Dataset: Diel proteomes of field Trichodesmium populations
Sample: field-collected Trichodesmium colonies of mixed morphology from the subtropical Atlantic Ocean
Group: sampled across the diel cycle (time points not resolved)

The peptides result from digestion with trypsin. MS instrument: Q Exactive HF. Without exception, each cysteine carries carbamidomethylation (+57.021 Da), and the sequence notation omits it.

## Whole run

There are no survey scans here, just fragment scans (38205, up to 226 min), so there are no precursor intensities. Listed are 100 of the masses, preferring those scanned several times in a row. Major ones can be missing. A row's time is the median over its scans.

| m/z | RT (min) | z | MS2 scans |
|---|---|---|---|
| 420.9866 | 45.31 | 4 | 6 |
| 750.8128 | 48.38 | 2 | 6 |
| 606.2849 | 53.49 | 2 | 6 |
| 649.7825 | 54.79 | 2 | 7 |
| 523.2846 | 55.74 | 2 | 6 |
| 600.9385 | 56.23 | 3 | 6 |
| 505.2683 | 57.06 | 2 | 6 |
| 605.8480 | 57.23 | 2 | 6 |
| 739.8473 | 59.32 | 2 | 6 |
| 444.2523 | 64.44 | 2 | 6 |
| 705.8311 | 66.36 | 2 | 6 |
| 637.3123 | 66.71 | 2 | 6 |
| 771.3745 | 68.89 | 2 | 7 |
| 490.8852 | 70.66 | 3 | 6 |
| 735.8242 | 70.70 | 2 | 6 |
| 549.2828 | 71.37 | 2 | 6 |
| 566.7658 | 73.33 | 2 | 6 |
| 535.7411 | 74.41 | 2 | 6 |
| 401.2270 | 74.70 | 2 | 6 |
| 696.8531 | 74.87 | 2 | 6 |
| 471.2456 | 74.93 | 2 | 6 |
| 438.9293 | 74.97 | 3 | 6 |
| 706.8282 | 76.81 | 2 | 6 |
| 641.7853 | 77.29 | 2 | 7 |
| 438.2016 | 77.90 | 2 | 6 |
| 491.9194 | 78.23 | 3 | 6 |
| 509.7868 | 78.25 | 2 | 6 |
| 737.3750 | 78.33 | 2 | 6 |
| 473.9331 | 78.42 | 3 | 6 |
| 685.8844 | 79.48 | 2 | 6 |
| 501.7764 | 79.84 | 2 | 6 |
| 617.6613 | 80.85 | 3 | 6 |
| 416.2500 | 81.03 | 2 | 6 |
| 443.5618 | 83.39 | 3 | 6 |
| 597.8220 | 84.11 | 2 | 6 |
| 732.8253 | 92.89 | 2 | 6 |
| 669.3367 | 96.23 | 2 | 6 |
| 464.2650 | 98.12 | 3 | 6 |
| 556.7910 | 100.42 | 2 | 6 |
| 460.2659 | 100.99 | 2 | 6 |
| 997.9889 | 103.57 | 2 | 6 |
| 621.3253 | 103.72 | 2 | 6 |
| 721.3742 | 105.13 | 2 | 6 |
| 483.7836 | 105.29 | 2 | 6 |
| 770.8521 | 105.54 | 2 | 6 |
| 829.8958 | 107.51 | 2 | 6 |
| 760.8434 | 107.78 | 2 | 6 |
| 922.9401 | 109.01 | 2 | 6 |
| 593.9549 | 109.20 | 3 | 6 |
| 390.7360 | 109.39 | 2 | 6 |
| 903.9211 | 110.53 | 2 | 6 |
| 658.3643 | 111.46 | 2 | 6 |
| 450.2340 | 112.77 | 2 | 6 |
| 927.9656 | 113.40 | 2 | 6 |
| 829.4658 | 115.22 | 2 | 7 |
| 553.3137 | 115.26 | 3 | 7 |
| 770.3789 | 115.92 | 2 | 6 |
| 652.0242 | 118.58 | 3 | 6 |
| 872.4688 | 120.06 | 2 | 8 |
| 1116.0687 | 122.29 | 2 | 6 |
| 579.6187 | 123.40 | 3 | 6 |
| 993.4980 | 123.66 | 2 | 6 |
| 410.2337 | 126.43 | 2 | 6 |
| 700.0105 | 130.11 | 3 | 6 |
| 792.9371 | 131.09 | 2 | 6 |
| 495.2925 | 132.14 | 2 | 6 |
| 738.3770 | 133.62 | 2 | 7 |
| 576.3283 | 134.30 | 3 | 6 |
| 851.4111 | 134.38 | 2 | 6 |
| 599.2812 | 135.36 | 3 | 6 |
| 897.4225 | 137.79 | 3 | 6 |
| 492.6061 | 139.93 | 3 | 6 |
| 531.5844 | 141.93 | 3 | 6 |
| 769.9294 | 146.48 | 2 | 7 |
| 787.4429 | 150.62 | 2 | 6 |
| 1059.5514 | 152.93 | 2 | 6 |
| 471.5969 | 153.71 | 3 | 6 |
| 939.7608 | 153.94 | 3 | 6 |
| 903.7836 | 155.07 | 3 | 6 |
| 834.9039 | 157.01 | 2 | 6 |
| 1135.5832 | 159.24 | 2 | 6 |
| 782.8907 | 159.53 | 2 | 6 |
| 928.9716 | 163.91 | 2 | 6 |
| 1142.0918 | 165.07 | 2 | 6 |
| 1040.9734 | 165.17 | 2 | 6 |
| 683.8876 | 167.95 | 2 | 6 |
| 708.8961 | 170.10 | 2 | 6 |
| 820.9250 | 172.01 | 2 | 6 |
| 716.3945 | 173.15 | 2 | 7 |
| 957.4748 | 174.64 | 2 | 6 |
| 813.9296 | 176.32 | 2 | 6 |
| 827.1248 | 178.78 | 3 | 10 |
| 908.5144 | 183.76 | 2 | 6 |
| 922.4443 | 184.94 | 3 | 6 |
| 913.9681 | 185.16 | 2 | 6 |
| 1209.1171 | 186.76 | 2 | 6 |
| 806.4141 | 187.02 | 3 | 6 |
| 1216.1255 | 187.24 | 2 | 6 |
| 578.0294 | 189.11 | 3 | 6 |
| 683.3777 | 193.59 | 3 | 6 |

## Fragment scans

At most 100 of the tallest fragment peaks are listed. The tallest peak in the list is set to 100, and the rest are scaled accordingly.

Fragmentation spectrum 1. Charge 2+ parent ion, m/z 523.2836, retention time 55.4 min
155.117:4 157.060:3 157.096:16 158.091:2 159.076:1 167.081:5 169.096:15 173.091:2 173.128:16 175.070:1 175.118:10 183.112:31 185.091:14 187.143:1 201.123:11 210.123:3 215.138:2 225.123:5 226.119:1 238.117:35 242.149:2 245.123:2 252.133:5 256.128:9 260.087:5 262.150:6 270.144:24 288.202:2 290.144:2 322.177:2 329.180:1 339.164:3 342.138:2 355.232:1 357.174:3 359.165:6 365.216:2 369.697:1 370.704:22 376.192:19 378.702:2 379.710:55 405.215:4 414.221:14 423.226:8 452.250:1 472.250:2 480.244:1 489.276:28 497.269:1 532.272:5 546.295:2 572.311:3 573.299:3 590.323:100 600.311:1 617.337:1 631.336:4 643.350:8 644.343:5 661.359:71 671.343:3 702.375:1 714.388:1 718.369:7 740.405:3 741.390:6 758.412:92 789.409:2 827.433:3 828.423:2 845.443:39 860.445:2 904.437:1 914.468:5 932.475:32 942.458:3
Peaks accounted for: 175.118 -> y1; 262.150 -> y2; 376.192 -> y3; 489.276 -> y4; 590.323 -> y5; 661.359 -> y6; 758.412 -> y7; 379.710 -> y7++; 845.443 -> y8; 423.226 -> y8++; 932.475 -> y9; 201.123 -> b2; 158.091 -> y1-NH3; 245.123 -> y2-NH3; 359.165 -> y3-NH3; 472.250 -> y4-NH3; 572.311 -> y5-H2O; 573.299 -> y5-NH3; 643.350 -> y6-H2O; 322.177 -> y6-H2O++; 740.405 -> y7-H2O; 741.390 -> y7-NH3; 370.704 -> y7-H2O++; 827.433 -> y8-H2O; 828.423 -> y8-NH3; 414.221 -> y8-H2O++; 914.468 -> y9-H2O; 183.112 -> b2-H2O; 270.144 -> b3-H2O; 173.128 -> a2; 157.060 -> SS-H2O internal; 157.096 -> SP-CO internal; 167.081 -> SP-H2O internal; 169.096 -> PA internal; 173.091 -> AT internal; 175.070 -> SS internal; 185.091 -> SP internal; 187.143 -> TL-CO internal; 215.138 -> TL internal; 238.117 -> SPA-H2O internal; 256.128 -> SPA internal; 329.180 -> TLN internal; 357.174 -> SPAT internal; 497.269 -> PATLN internal
Leading candidate: LSSPATLNSR
Chance of being right: 99%

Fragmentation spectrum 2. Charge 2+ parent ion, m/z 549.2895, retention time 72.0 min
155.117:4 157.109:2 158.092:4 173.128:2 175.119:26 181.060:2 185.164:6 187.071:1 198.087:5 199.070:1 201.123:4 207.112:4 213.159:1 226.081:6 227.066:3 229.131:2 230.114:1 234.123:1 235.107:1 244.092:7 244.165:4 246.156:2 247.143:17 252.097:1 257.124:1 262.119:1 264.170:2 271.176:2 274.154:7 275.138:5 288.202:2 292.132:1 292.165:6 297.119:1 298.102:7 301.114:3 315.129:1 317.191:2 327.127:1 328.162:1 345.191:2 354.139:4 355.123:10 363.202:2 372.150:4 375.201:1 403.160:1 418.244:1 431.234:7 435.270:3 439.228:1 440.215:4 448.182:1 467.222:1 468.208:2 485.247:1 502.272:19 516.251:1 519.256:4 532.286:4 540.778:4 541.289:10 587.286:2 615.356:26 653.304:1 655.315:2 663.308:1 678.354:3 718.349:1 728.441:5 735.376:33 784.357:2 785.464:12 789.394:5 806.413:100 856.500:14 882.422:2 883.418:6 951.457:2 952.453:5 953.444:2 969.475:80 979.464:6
Peaks accounted for: 175.119 -> y1; 288.202 -> y2; 435.270 -> y3; 678.354 -> y5; 735.376 -> y6; 806.413 -> y7; 969.475 -> y8; 292.165 -> b2; 363.202 -> b3; 275.138 -> b5++; 663.308 -> b6; 157.109 -> y1-H2O; 158.092 -> y1-NH3; 271.176 -> y2-NH3; 418.244 -> y3-NH3; 532.286 -> y4-NH3; 718.349 -> y6-NH3; 789.394 -> y7-NH3; 951.457 -> y8-H2O; 952.453 -> y8-NH3; 274.154 -> b2-H2O; 345.191 -> b3-H2O; 264.170 -> a2; 540.778 -> precursor-NH3++; 187.071 -> GE internal; 207.112 -> YA-CO internal; 226.081 -> EN-H2O internal; 234.123 -> NF-CO internal; 235.107 -> YA internal; 244.092 -> EN internal; 262.119 -> NF internal; 301.114 -> GEN internal; 372.150 -> AGEN internal; 375.201 -> NFL internal; 448.182 -> GENF internal
Leading candidate: KYAGENFLR
Chance of being right: 99%

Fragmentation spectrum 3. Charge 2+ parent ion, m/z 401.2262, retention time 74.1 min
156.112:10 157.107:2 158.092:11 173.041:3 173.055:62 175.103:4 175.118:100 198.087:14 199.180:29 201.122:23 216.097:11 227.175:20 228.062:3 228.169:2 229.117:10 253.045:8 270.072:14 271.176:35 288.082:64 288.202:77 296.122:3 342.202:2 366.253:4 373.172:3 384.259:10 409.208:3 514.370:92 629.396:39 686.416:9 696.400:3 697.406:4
Peaks accounted for: 175.118 -> y1; 288.202 -> y2; 514.370 -> y4; 629.396 -> y5; 686.416 -> y6; 173.055 -> b2; 288.082 -> b3; 157.107 -> y1-H2O; 158.092 -> y1-NH3; 271.176 -> y2-NH3; 384.259 -> y3-NH3; 270.072 -> b3-H2O; 199.180 -> II-CO internal; 201.122 -> DI-CO internal; 227.175 -> II internal; 229.117 -> DI internal; 342.202 -> DII internal
Leading candidate: DGDIILR
Chance of being right: 98%

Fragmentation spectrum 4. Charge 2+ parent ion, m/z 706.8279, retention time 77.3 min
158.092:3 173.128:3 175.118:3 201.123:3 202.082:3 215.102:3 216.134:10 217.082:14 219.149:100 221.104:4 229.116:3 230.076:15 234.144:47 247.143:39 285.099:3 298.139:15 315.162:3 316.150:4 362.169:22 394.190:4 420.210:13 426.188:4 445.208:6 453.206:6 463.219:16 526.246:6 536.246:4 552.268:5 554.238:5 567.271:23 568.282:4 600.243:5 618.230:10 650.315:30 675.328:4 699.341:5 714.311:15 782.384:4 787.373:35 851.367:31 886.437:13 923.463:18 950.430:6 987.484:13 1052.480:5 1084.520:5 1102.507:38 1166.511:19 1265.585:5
Peaks accounted for: 234.144 -> y2; 420.210 -> y4; 567.271 -> y5; 714.311 -> y6; 851.367 -> y7; 426.188 -> y7++; 950.430 -> y8; 526.246 -> y9++; 1166.511 -> y10; 1265.585 -> y11; 247.143 -> b2; 362.169 -> b3; 463.219 -> b4; 699.341 -> b6; 216.134 -> y2-H2O; 650.315 -> y6-CH4SO; 787.373 -> y7-CH4SO; 394.190 -> y7-CH4SO++; 886.437 -> y8-CH4SO; 987.484 -> y9-CH4SO; 1102.507 -> y10-CH4SO; 445.208 -> b4-H2O; 782.384 -> b7-CH4SO; 219.149 -> a2; 173.128 -> TV-CO internal; 201.123 -> TV internal; 215.102 -> VD internal; 217.082 -> DT internal; 285.099 -> HM[Oxidation] internal; 298.139 -> VDT-H2O internal; 316.150 -> VDT internal; 453.206 -> DTVH internal
Leading candidate: FVDTVHM[Oxidation]FGESK
Chance of being right: 99%

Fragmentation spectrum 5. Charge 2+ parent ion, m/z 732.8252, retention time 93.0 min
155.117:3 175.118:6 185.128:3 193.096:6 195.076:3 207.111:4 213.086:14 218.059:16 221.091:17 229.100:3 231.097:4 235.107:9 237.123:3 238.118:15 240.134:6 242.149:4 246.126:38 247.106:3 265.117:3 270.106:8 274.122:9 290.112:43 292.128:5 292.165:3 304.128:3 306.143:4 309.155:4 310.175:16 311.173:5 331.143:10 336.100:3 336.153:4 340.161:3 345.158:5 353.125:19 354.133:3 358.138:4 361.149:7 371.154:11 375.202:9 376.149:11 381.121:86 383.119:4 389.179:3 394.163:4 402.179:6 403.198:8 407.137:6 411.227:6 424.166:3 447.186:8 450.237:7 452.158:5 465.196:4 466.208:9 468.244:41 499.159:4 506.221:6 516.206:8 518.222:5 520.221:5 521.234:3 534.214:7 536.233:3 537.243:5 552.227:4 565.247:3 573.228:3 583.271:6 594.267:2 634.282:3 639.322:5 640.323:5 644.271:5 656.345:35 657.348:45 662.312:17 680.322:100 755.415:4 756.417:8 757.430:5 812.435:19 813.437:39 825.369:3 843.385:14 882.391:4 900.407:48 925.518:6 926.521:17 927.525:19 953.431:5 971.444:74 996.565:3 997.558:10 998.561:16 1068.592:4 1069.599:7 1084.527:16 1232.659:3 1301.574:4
Peaks accounted for: 310.175 -> y2; 411.227 -> y3; 468.244 -> y4; 583.271 -> y5; 680.322 -> y6; 843.385 -> y7; 900.407 -> y8; 971.444 -> y9; 1084.527 -> y10; 1301.574 -> y12; 221.091 -> b2; 381.121 -> b3; 565.247 -> b5; 292.165 -> y2-H2O; 450.237 -> y4-H2O; 662.312 -> y6-H2O; 825.369 -> y7-H2O; 953.431 -> y9-H2O; 193.096 -> a2; 353.125 -> a3; 537.243 -> a5; 185.128 -> IA internal; 213.086 -> PD internal; 218.059 -> GC internal; 237.123 -> TY-CO internal; 242.149 -> IAG internal; 246.126 -> CI-CO internal; 247.106 -> TY-H2O internal; 265.117 -> TY internal; 270.106 -> PDG internal; 274.122 -> CI internal; 292.128 -> AGY internal; 331.143 -> GCI internal; 345.158 -> CIA internal; 371.154 -> PDGT internal; 376.149 -> YPD internal; 389.179 -> AGYP internal; 402.179 -> GCIA internal; 534.214 -> PDGTY internal
Leading candidate: YGCIAGYPDGTYK
Chance of being right: 99%

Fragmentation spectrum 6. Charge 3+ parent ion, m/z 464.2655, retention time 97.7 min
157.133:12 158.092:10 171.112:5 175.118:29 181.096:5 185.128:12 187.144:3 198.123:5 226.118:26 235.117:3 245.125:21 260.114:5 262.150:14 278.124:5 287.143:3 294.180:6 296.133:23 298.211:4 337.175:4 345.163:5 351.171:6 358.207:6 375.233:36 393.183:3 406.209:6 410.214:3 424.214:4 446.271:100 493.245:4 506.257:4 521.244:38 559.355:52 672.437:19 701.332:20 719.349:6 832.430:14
Peaks accounted for: 175.118 -> y1; 262.150 -> y2; 375.233 -> y3; 446.271 -> y4; 559.355 -> y5; 672.437 -> y6; 296.133 -> b3; 393.183 -> b4; 521.244 -> b5; 719.349 -> b7; 832.430 -> b8; 158.092 -> y1-NH3; 245.125 -> y2-NH3; 358.207 -> y3-NH3; 278.124 -> b3-H2O; 701.332 -> b7-H2O; 351.171 -> b7-H2O++; 157.133 -> LA-CO internal; 185.128 -> LA internal; 198.123 -> PQ-CO internal; 226.118 -> PQ internal; 235.117 -> HP internal; 298.211 -> LLA internal; 424.214 -> PQPT internal
Leading candidate: ASHPQPTLLALSR
Chance of being right: 99%

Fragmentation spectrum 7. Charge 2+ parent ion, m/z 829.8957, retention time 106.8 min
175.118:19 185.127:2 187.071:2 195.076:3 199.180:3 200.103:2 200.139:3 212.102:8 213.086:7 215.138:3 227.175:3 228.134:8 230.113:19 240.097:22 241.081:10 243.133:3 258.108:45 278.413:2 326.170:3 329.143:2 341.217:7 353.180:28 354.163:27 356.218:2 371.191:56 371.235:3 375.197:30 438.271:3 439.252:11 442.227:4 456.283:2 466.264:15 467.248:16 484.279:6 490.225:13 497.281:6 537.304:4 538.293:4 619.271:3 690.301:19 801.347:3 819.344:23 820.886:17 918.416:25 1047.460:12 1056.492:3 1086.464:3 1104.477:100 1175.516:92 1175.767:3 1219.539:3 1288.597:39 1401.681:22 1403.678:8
Peaks accounted for: 175.118 -> y1; 375.197 -> y3; 490.225 -> y4; 619.271 -> y5; 690.301 -> y6; 819.344 -> y7; 918.416 -> y8; 1047.460 -> y9; 1104.477 -> y10; 1175.516 -> y11; 1288.597 -> y12; 1401.681 -> y13; 258.108 -> b2; 371.191 -> b3; 484.279 -> b4; 1086.464 -> y10-H2O; 240.097 -> b2-H2O; 241.081 -> b2-NH3; 353.180 -> b3-H2O; 354.163 -> b3-NH3; 466.264 -> b4-H2O; 467.248 -> b4-NH3; 537.304 -> b5-H2O; 230.113 -> a2; 456.283 -> a4; 820.886 -> precursor-H2O++; 185.127 -> LA internal; 187.071 -> GE internal; 199.180 -> LL-CO internal; 215.138 -> EL-CO internal; 227.175 -> LL internal; 243.133 -> EL internal; 356.218 -> ELL internal
Leading candidate: QELLAGEVEAEDAER
Chance of being right: 99%

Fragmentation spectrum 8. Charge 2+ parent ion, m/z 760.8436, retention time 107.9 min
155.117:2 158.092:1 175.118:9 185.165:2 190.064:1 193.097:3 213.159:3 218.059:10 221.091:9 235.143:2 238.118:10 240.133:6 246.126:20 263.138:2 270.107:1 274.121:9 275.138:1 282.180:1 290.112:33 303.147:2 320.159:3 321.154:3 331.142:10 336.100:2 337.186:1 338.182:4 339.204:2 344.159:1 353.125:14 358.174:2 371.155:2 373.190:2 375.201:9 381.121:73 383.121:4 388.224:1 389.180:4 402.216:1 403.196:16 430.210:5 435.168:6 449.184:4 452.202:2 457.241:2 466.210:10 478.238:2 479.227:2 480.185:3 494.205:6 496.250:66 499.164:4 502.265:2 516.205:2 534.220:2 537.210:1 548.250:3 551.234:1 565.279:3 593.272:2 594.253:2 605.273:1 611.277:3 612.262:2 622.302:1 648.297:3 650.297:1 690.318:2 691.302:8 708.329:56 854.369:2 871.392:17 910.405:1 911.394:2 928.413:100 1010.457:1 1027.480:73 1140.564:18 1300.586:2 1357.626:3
Peaks accounted for: 175.118 -> y1; 338.182 -> y2; 496.250 -> y4; 611.277 -> y5; 708.329 -> y6; 871.392 -> y7; 928.413 -> y8; 1027.480 -> y9; 1140.564 -> y10; 1300.586 -> y11; 1357.626 -> y12; 221.091 -> b2; 381.121 -> b3; 494.205 -> b4; 593.272 -> b5; 650.297 -> b6; 910.405 -> b8; 158.092 -> y1-NH3; 321.154 -> y2-NH3; 478.238 -> y4-H2O; 479.227 -> y4-NH3; 594.253 -> y5-NH3; 690.318 -> y6-H2O; 691.302 -> y6-NH3; 854.369 -> y7-NH3; 911.394 -> y8-NH3; 1010.457 -> y9-NH3; 193.097 -> a2; 353.125 -> a3; 466.210 -> a4; 565.279 -> a5; 622.302 -> a6; 185.165 -> IV-CO internal; 190.064 -> GC-CO internal; 213.159 -> IV internal; 218.059 -> GC internal; 246.126 -> CI-CO internal; 270.107 -> PDG internal; 274.121 -> CI internal; 320.159 -> VGY internal; 331.142 -> GCI internal; 371.155 -> PDGT internal; 373.190 -> CIV internal; 430.210 -> GCIV internal; 534.220 -> PDGTY internal
Leading candidate: YGCIVGYPDGTYR
Chance of being right: 99%

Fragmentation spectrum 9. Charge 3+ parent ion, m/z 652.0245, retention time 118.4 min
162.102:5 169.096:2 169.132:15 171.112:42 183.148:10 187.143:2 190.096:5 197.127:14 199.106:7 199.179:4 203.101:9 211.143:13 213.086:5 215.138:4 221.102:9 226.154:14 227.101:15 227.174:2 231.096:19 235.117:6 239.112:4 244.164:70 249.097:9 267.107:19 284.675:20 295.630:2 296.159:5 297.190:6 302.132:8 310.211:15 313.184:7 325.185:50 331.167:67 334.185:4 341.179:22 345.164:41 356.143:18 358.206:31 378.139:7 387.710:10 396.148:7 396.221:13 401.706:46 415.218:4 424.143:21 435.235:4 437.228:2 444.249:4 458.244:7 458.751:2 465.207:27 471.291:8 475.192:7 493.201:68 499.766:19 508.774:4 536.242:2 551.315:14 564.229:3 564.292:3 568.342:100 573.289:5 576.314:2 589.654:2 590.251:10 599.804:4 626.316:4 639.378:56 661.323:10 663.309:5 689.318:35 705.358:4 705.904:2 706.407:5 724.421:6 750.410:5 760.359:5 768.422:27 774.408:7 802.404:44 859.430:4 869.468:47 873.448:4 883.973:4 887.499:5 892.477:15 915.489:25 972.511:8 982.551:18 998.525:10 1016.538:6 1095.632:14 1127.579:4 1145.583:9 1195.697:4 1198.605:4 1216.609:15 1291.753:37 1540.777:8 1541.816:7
Peaks accounted for: 244.164 -> y2; 358.206 -> y3; 471.291 -> y4; 568.342 -> y5; 284.675 -> y5++; 639.378 -> y6; 768.422 -> y7; 869.468 -> y8; 435.235 -> y8++; 982.551 -> y9; 1095.632 -> y10; 1291.753 -> y12; 892.477 -> y16++; 171.112 -> b2; 663.309 -> b6; 760.359 -> b7; 859.430 -> b8; 972.511 -> b9; 226.154 -> y2-H2O; 341.179 -> y3-NH3; 551.315 -> y5-NH3; 750.410 -> y7-H2O; 705.904 -> y13-H2O++; 302.132 -> TEA internal; 310.211 -> PVL internal; 325.185 -> PLN internal; 334.185 -> HPV internal; 356.143 -> PEE internal; 378.139 -> EEH-H2O internal; 396.148 -> EEH internal; 396.221 -> APLN internal; 415.218 -> LTEA internal; 493.201 -> PEEH internal; 590.251 -> PEEHP internal; 689.318 -> PEEHPV internal
Leading candidate: VAPEEHPVLLTEAPLNPK
Chance of being right: 99%

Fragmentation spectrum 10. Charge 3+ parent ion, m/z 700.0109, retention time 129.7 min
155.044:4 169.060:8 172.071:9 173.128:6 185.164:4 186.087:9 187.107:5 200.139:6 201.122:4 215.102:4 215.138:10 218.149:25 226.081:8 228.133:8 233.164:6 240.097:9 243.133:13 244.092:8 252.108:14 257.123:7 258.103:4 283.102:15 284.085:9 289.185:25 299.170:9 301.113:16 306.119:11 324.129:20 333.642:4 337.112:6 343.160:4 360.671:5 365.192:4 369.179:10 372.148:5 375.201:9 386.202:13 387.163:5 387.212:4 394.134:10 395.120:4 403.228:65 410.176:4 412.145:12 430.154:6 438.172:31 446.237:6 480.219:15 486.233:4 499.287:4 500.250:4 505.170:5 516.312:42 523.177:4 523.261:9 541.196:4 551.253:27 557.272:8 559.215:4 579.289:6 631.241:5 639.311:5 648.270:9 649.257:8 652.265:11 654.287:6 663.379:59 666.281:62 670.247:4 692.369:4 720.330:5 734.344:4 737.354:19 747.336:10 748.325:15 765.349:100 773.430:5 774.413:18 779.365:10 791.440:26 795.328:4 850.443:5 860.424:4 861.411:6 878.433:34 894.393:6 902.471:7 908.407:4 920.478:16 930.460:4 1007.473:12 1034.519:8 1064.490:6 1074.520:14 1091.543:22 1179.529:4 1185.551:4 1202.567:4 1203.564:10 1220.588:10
Peaks accounted for: 218.149 -> y2; 289.185 -> y3; 403.228 -> y4; 516.312 -> y5; 663.379 -> y6; 791.440 -> y7; 920.478 -> y8; 1034.519 -> y9; 1091.543 -> y10; 1220.588 -> y11; 324.129 -> b3; 438.172 -> b4; 551.253 -> b5; 666.281 -> b6; 333.642 -> b6++; 765.349 -> b7; 878.433 -> b8; 1007.473 -> b9; 1064.490 -> b10; 200.139 -> y2-H2O; 201.122 -> y2-NH3; 386.202 -> y4-NH3; 499.287 -> y5-NH3; 774.413 -> y7-NH3; 902.471 -> y8-H2O; 1074.520 -> y10-NH3; 1202.567 -> y11-H2O; 1203.564 -> y11-NH3; 169.060 -> b2-H2O; 306.119 -> b3-H2O; 648.270 -> b6-H2O; 649.257 -> b6-NH3; 747.336 -> b7-H2O; 748.325 -> b7-NH3; 860.424 -> b8-H2O; 861.411 -> b8-NH3; 410.176 -> a4; 523.261 -> a5; 737.354 -> a7; 850.443 -> a8; 172.071 -> GN internal; 186.087 -> NA internal; 187.107 -> DV-CO internal; 215.102 -> DV internal; 215.138 -> LE-CO internal; 226.081 -> NE-H2O internal; 228.133 -> NI internal; 243.133 -> LE internal; 244.092 -> NE internal; 252.108 -> HN internal; 257.123 -> NAA internal; 283.102 -> EGN-H2O internal; 299.170 -> INA internal; 301.113 -> EGN internal; 343.160 -> NID internal; 365.192 -> HNI internal; 372.148 -> NEQ internal; 375.201 -> FIN internal; 430.154 -> EGNE internal; 446.237 -> FINA internal; 480.219 -> HNID internal
Leading candidate: GEHNIDVLEGNEQFINAAK
Chance of being right: 99%

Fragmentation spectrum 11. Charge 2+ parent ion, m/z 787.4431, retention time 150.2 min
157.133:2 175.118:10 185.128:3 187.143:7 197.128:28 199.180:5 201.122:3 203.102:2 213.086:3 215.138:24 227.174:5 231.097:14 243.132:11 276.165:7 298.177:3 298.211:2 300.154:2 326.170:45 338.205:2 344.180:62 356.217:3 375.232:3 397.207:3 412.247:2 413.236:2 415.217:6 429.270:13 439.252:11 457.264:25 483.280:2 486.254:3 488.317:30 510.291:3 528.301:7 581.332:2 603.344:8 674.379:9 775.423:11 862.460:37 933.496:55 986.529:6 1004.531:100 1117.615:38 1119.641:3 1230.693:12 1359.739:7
Peaks accounted for: 175.118 -> y1; 276.165 -> y2; 375.232 -> y3; 488.317 -> y4; 603.344 -> y5; 862.460 -> y8; 933.496 -> y9; 1004.531 -> y10; 1117.615 -> y11; 1230.693 -> y12; 1359.739 -> y13; 215.138 -> b2; 344.180 -> b3; 457.264 -> b4; 986.529 -> y10-H2O; 197.128 -> b2-H2O; 326.170 -> b3-H2O; 439.252 -> b4-H2O; 187.143 -> a2; 429.270 -> a4; 157.133 -> IA-CO internal; 185.128 -> IA internal; 199.180 -> LI-CO internal; 201.122 -> VT internal; 203.102 -> TE-CO internal; 213.086 -> TE-H2O internal; 227.174 -> LI internal; 231.097 -> TE internal; 243.132 -> EL internal; 298.211 -> LIA internal; 338.205 -> ELI-H2O internal; 356.217 -> ELI internal; 415.217 -> SDLV internal
Leading candidate: ITELIAAATSDLVTR
Chance of being right: 99%

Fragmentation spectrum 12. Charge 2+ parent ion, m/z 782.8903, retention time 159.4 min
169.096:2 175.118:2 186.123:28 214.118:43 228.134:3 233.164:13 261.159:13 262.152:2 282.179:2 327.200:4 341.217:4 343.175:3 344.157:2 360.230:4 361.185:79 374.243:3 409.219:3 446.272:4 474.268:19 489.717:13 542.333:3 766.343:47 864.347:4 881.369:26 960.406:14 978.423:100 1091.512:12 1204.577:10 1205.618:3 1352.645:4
Peaks accounted for: 175.118 -> y1; 262.152 -> y2; 409.219 -> y3; 766.343 -> y7; 881.369 -> y8; 978.423 -> y9; 489.717 -> y9++; 1091.512 -> y10; 1204.577 -> y11; 214.118 -> b2; 361.185 -> b3; 474.268 -> b4; 864.347 -> y8-NH3; 960.406 -> y9-H2O; 343.175 -> b3-H2O; 344.157 -> b3-NH3; 186.123 -> a2; 446.272 -> a4; 233.164 -> FL-CO internal; 261.159 -> FL internal; 374.243 -> FLL internal
Leading candidate: NVFLLPDGNGEFSR
Chance of being right: 99%

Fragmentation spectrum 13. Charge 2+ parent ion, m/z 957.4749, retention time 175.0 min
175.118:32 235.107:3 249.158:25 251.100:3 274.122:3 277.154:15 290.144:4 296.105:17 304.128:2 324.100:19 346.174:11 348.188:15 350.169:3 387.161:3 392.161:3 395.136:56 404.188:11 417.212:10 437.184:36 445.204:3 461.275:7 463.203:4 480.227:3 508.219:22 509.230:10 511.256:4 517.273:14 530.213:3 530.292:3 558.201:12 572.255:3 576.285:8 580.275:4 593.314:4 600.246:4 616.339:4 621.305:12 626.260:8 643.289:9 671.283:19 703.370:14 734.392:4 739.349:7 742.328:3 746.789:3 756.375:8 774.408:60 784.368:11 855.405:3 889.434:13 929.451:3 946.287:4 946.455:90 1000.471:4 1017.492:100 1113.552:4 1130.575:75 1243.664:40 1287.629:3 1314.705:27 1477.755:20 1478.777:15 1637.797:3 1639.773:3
Peaks accounted for: 175.118 -> y1; 290.144 -> y2; 404.188 -> y3; 517.273 -> y4; 616.339 -> y5; 703.370 -> y6; 774.408 -> y7; 889.434 -> y8; 946.455 -> y9; 1017.492 -> y10; 1130.575 -> y11; 1243.664 -> y12; 1314.705 -> y13; 1477.755 -> y14; 1637.797 -> y15; 277.154 -> b2; 437.184 -> b3; 600.246 -> b4; 671.283 -> b5; 784.368 -> b6; 387.161 -> y3-NH3; 1000.471 -> y10-NH3; 1113.552 -> y11-NH3; 249.158 -> a2; 572.255 -> a4; 643.289 -> a5; 756.375 -> a6; 235.107 -> YA internal; 274.122 -> IC internal; 296.105 -> CY-CO internal; 324.100 -> CY internal; 348.188 -> YAL internal; 395.136 -> CYA internal; 461.275 -> YALL internal; 508.219 -> ICYA internal
Leading candidate: YICYALLAGDASVLNDR
Chance of being right: 99%

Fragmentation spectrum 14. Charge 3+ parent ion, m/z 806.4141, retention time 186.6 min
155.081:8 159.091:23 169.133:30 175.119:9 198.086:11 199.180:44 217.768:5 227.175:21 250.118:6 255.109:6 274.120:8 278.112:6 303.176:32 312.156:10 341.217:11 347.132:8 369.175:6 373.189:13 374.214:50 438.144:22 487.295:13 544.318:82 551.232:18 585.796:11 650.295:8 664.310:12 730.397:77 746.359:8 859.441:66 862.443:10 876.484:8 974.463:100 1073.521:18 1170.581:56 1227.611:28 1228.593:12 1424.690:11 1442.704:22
Peaks accounted for: 175.119 -> y1; 303.176 -> y3; 374.214 -> y4; 487.295 -> y5; 544.318 -> y6; 730.397 -> y7; 859.441 -> y8; 974.463 -> y9; 1073.521 -> y10; 1170.581 -> y11; 585.796 -> y11++; 1227.611 -> y12; 1442.704 -> y15; 227.175 -> b2; 341.217 -> b3; 664.310 -> b5; 1424.690 -> y15-H2O; 199.180 -> a2; 155.081 -> GP internal; 250.118 -> NY-CO internal; 274.120 -> CL internal; 278.112 -> NY internal; 312.156 -> PVD internal; 369.175 -> GPVD internal; 373.189 -> CLV internal; 438.144 -> NYC internal; 159.091 -> immonium W
Leading candidate: LINYCLVVGGTGPVDEWGIAGAR
Chance of being right: 99%

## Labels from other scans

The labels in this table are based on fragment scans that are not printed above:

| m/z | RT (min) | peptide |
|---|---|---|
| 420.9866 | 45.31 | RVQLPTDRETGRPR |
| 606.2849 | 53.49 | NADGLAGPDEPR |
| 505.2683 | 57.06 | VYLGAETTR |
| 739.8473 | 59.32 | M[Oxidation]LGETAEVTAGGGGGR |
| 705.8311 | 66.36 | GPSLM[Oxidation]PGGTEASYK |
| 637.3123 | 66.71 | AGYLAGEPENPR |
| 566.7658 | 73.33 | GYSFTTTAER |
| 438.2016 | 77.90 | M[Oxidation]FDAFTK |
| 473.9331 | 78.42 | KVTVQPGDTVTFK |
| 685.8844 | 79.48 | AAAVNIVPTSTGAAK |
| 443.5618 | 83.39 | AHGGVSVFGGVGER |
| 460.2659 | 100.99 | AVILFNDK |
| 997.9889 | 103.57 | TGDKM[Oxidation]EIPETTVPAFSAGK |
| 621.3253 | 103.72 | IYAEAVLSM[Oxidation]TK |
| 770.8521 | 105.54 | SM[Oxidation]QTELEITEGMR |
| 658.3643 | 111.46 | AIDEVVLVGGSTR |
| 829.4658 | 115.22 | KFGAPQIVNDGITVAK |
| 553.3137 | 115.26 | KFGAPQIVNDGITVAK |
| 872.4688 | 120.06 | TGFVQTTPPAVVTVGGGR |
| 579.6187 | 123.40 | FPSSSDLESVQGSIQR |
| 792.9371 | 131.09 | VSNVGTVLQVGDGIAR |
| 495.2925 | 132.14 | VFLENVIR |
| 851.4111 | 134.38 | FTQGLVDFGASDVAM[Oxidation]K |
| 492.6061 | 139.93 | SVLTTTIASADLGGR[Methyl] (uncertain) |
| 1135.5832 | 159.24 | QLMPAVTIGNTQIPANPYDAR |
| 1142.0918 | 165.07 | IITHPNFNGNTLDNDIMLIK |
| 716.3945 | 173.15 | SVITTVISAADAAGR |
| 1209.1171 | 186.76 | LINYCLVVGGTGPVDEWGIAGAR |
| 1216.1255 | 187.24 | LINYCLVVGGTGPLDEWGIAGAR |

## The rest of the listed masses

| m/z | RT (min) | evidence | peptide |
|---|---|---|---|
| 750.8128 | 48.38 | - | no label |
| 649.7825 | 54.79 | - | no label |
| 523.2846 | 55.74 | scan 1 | LSSPATLNSR |
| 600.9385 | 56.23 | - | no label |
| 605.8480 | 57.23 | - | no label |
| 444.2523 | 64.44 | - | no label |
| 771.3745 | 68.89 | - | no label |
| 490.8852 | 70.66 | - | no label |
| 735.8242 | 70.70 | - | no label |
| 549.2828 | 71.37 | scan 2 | KYAGENFLR |
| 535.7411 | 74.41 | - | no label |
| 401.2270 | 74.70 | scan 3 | DGDIILR |
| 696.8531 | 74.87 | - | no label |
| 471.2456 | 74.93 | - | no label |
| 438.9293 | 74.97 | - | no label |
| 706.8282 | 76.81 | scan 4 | FVDTVHM[Oxidation]FGESK |
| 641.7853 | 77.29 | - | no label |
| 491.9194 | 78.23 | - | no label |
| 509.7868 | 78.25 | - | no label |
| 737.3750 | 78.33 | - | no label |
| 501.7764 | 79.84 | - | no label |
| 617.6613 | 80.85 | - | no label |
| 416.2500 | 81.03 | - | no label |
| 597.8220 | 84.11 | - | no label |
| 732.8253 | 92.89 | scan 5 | YGCIAGYPDGTYK |
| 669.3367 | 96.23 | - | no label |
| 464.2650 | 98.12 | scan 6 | ASHPQPTLLALSR |
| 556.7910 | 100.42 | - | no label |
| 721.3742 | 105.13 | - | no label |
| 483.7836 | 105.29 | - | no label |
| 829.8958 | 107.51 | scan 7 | QELLAGEVEAEDAER |
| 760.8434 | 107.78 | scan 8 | YGCIVGYPDGTYR |
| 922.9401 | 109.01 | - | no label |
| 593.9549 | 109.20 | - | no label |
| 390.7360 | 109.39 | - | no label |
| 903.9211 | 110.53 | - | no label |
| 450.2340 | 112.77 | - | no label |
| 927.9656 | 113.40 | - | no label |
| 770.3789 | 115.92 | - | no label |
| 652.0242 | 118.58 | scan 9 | VAPEEHPVLLTEAPLNPK |
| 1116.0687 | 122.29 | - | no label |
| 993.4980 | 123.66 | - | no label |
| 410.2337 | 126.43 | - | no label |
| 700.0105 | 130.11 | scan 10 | GEHNIDVLEGNEQFINAAK |
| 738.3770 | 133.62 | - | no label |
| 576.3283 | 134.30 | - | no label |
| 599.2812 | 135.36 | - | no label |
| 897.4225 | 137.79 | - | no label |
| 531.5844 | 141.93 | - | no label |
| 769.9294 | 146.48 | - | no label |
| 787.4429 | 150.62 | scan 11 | ITELIAAATSDLVTR |
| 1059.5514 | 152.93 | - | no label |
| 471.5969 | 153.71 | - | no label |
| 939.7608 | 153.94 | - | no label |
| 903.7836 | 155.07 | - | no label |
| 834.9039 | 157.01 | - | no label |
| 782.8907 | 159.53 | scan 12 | NVFLLPDGNGEFSR |
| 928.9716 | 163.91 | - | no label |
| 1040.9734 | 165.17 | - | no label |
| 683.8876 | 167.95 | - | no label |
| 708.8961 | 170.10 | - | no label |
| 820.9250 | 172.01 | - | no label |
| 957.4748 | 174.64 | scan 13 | YICYALLAGDASVLNDR |
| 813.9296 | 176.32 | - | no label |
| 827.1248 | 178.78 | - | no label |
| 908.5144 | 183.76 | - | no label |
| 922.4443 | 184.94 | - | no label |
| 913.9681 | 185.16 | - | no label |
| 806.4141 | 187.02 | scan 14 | LINYCLVVGGTGPVDEWGIAGAR |
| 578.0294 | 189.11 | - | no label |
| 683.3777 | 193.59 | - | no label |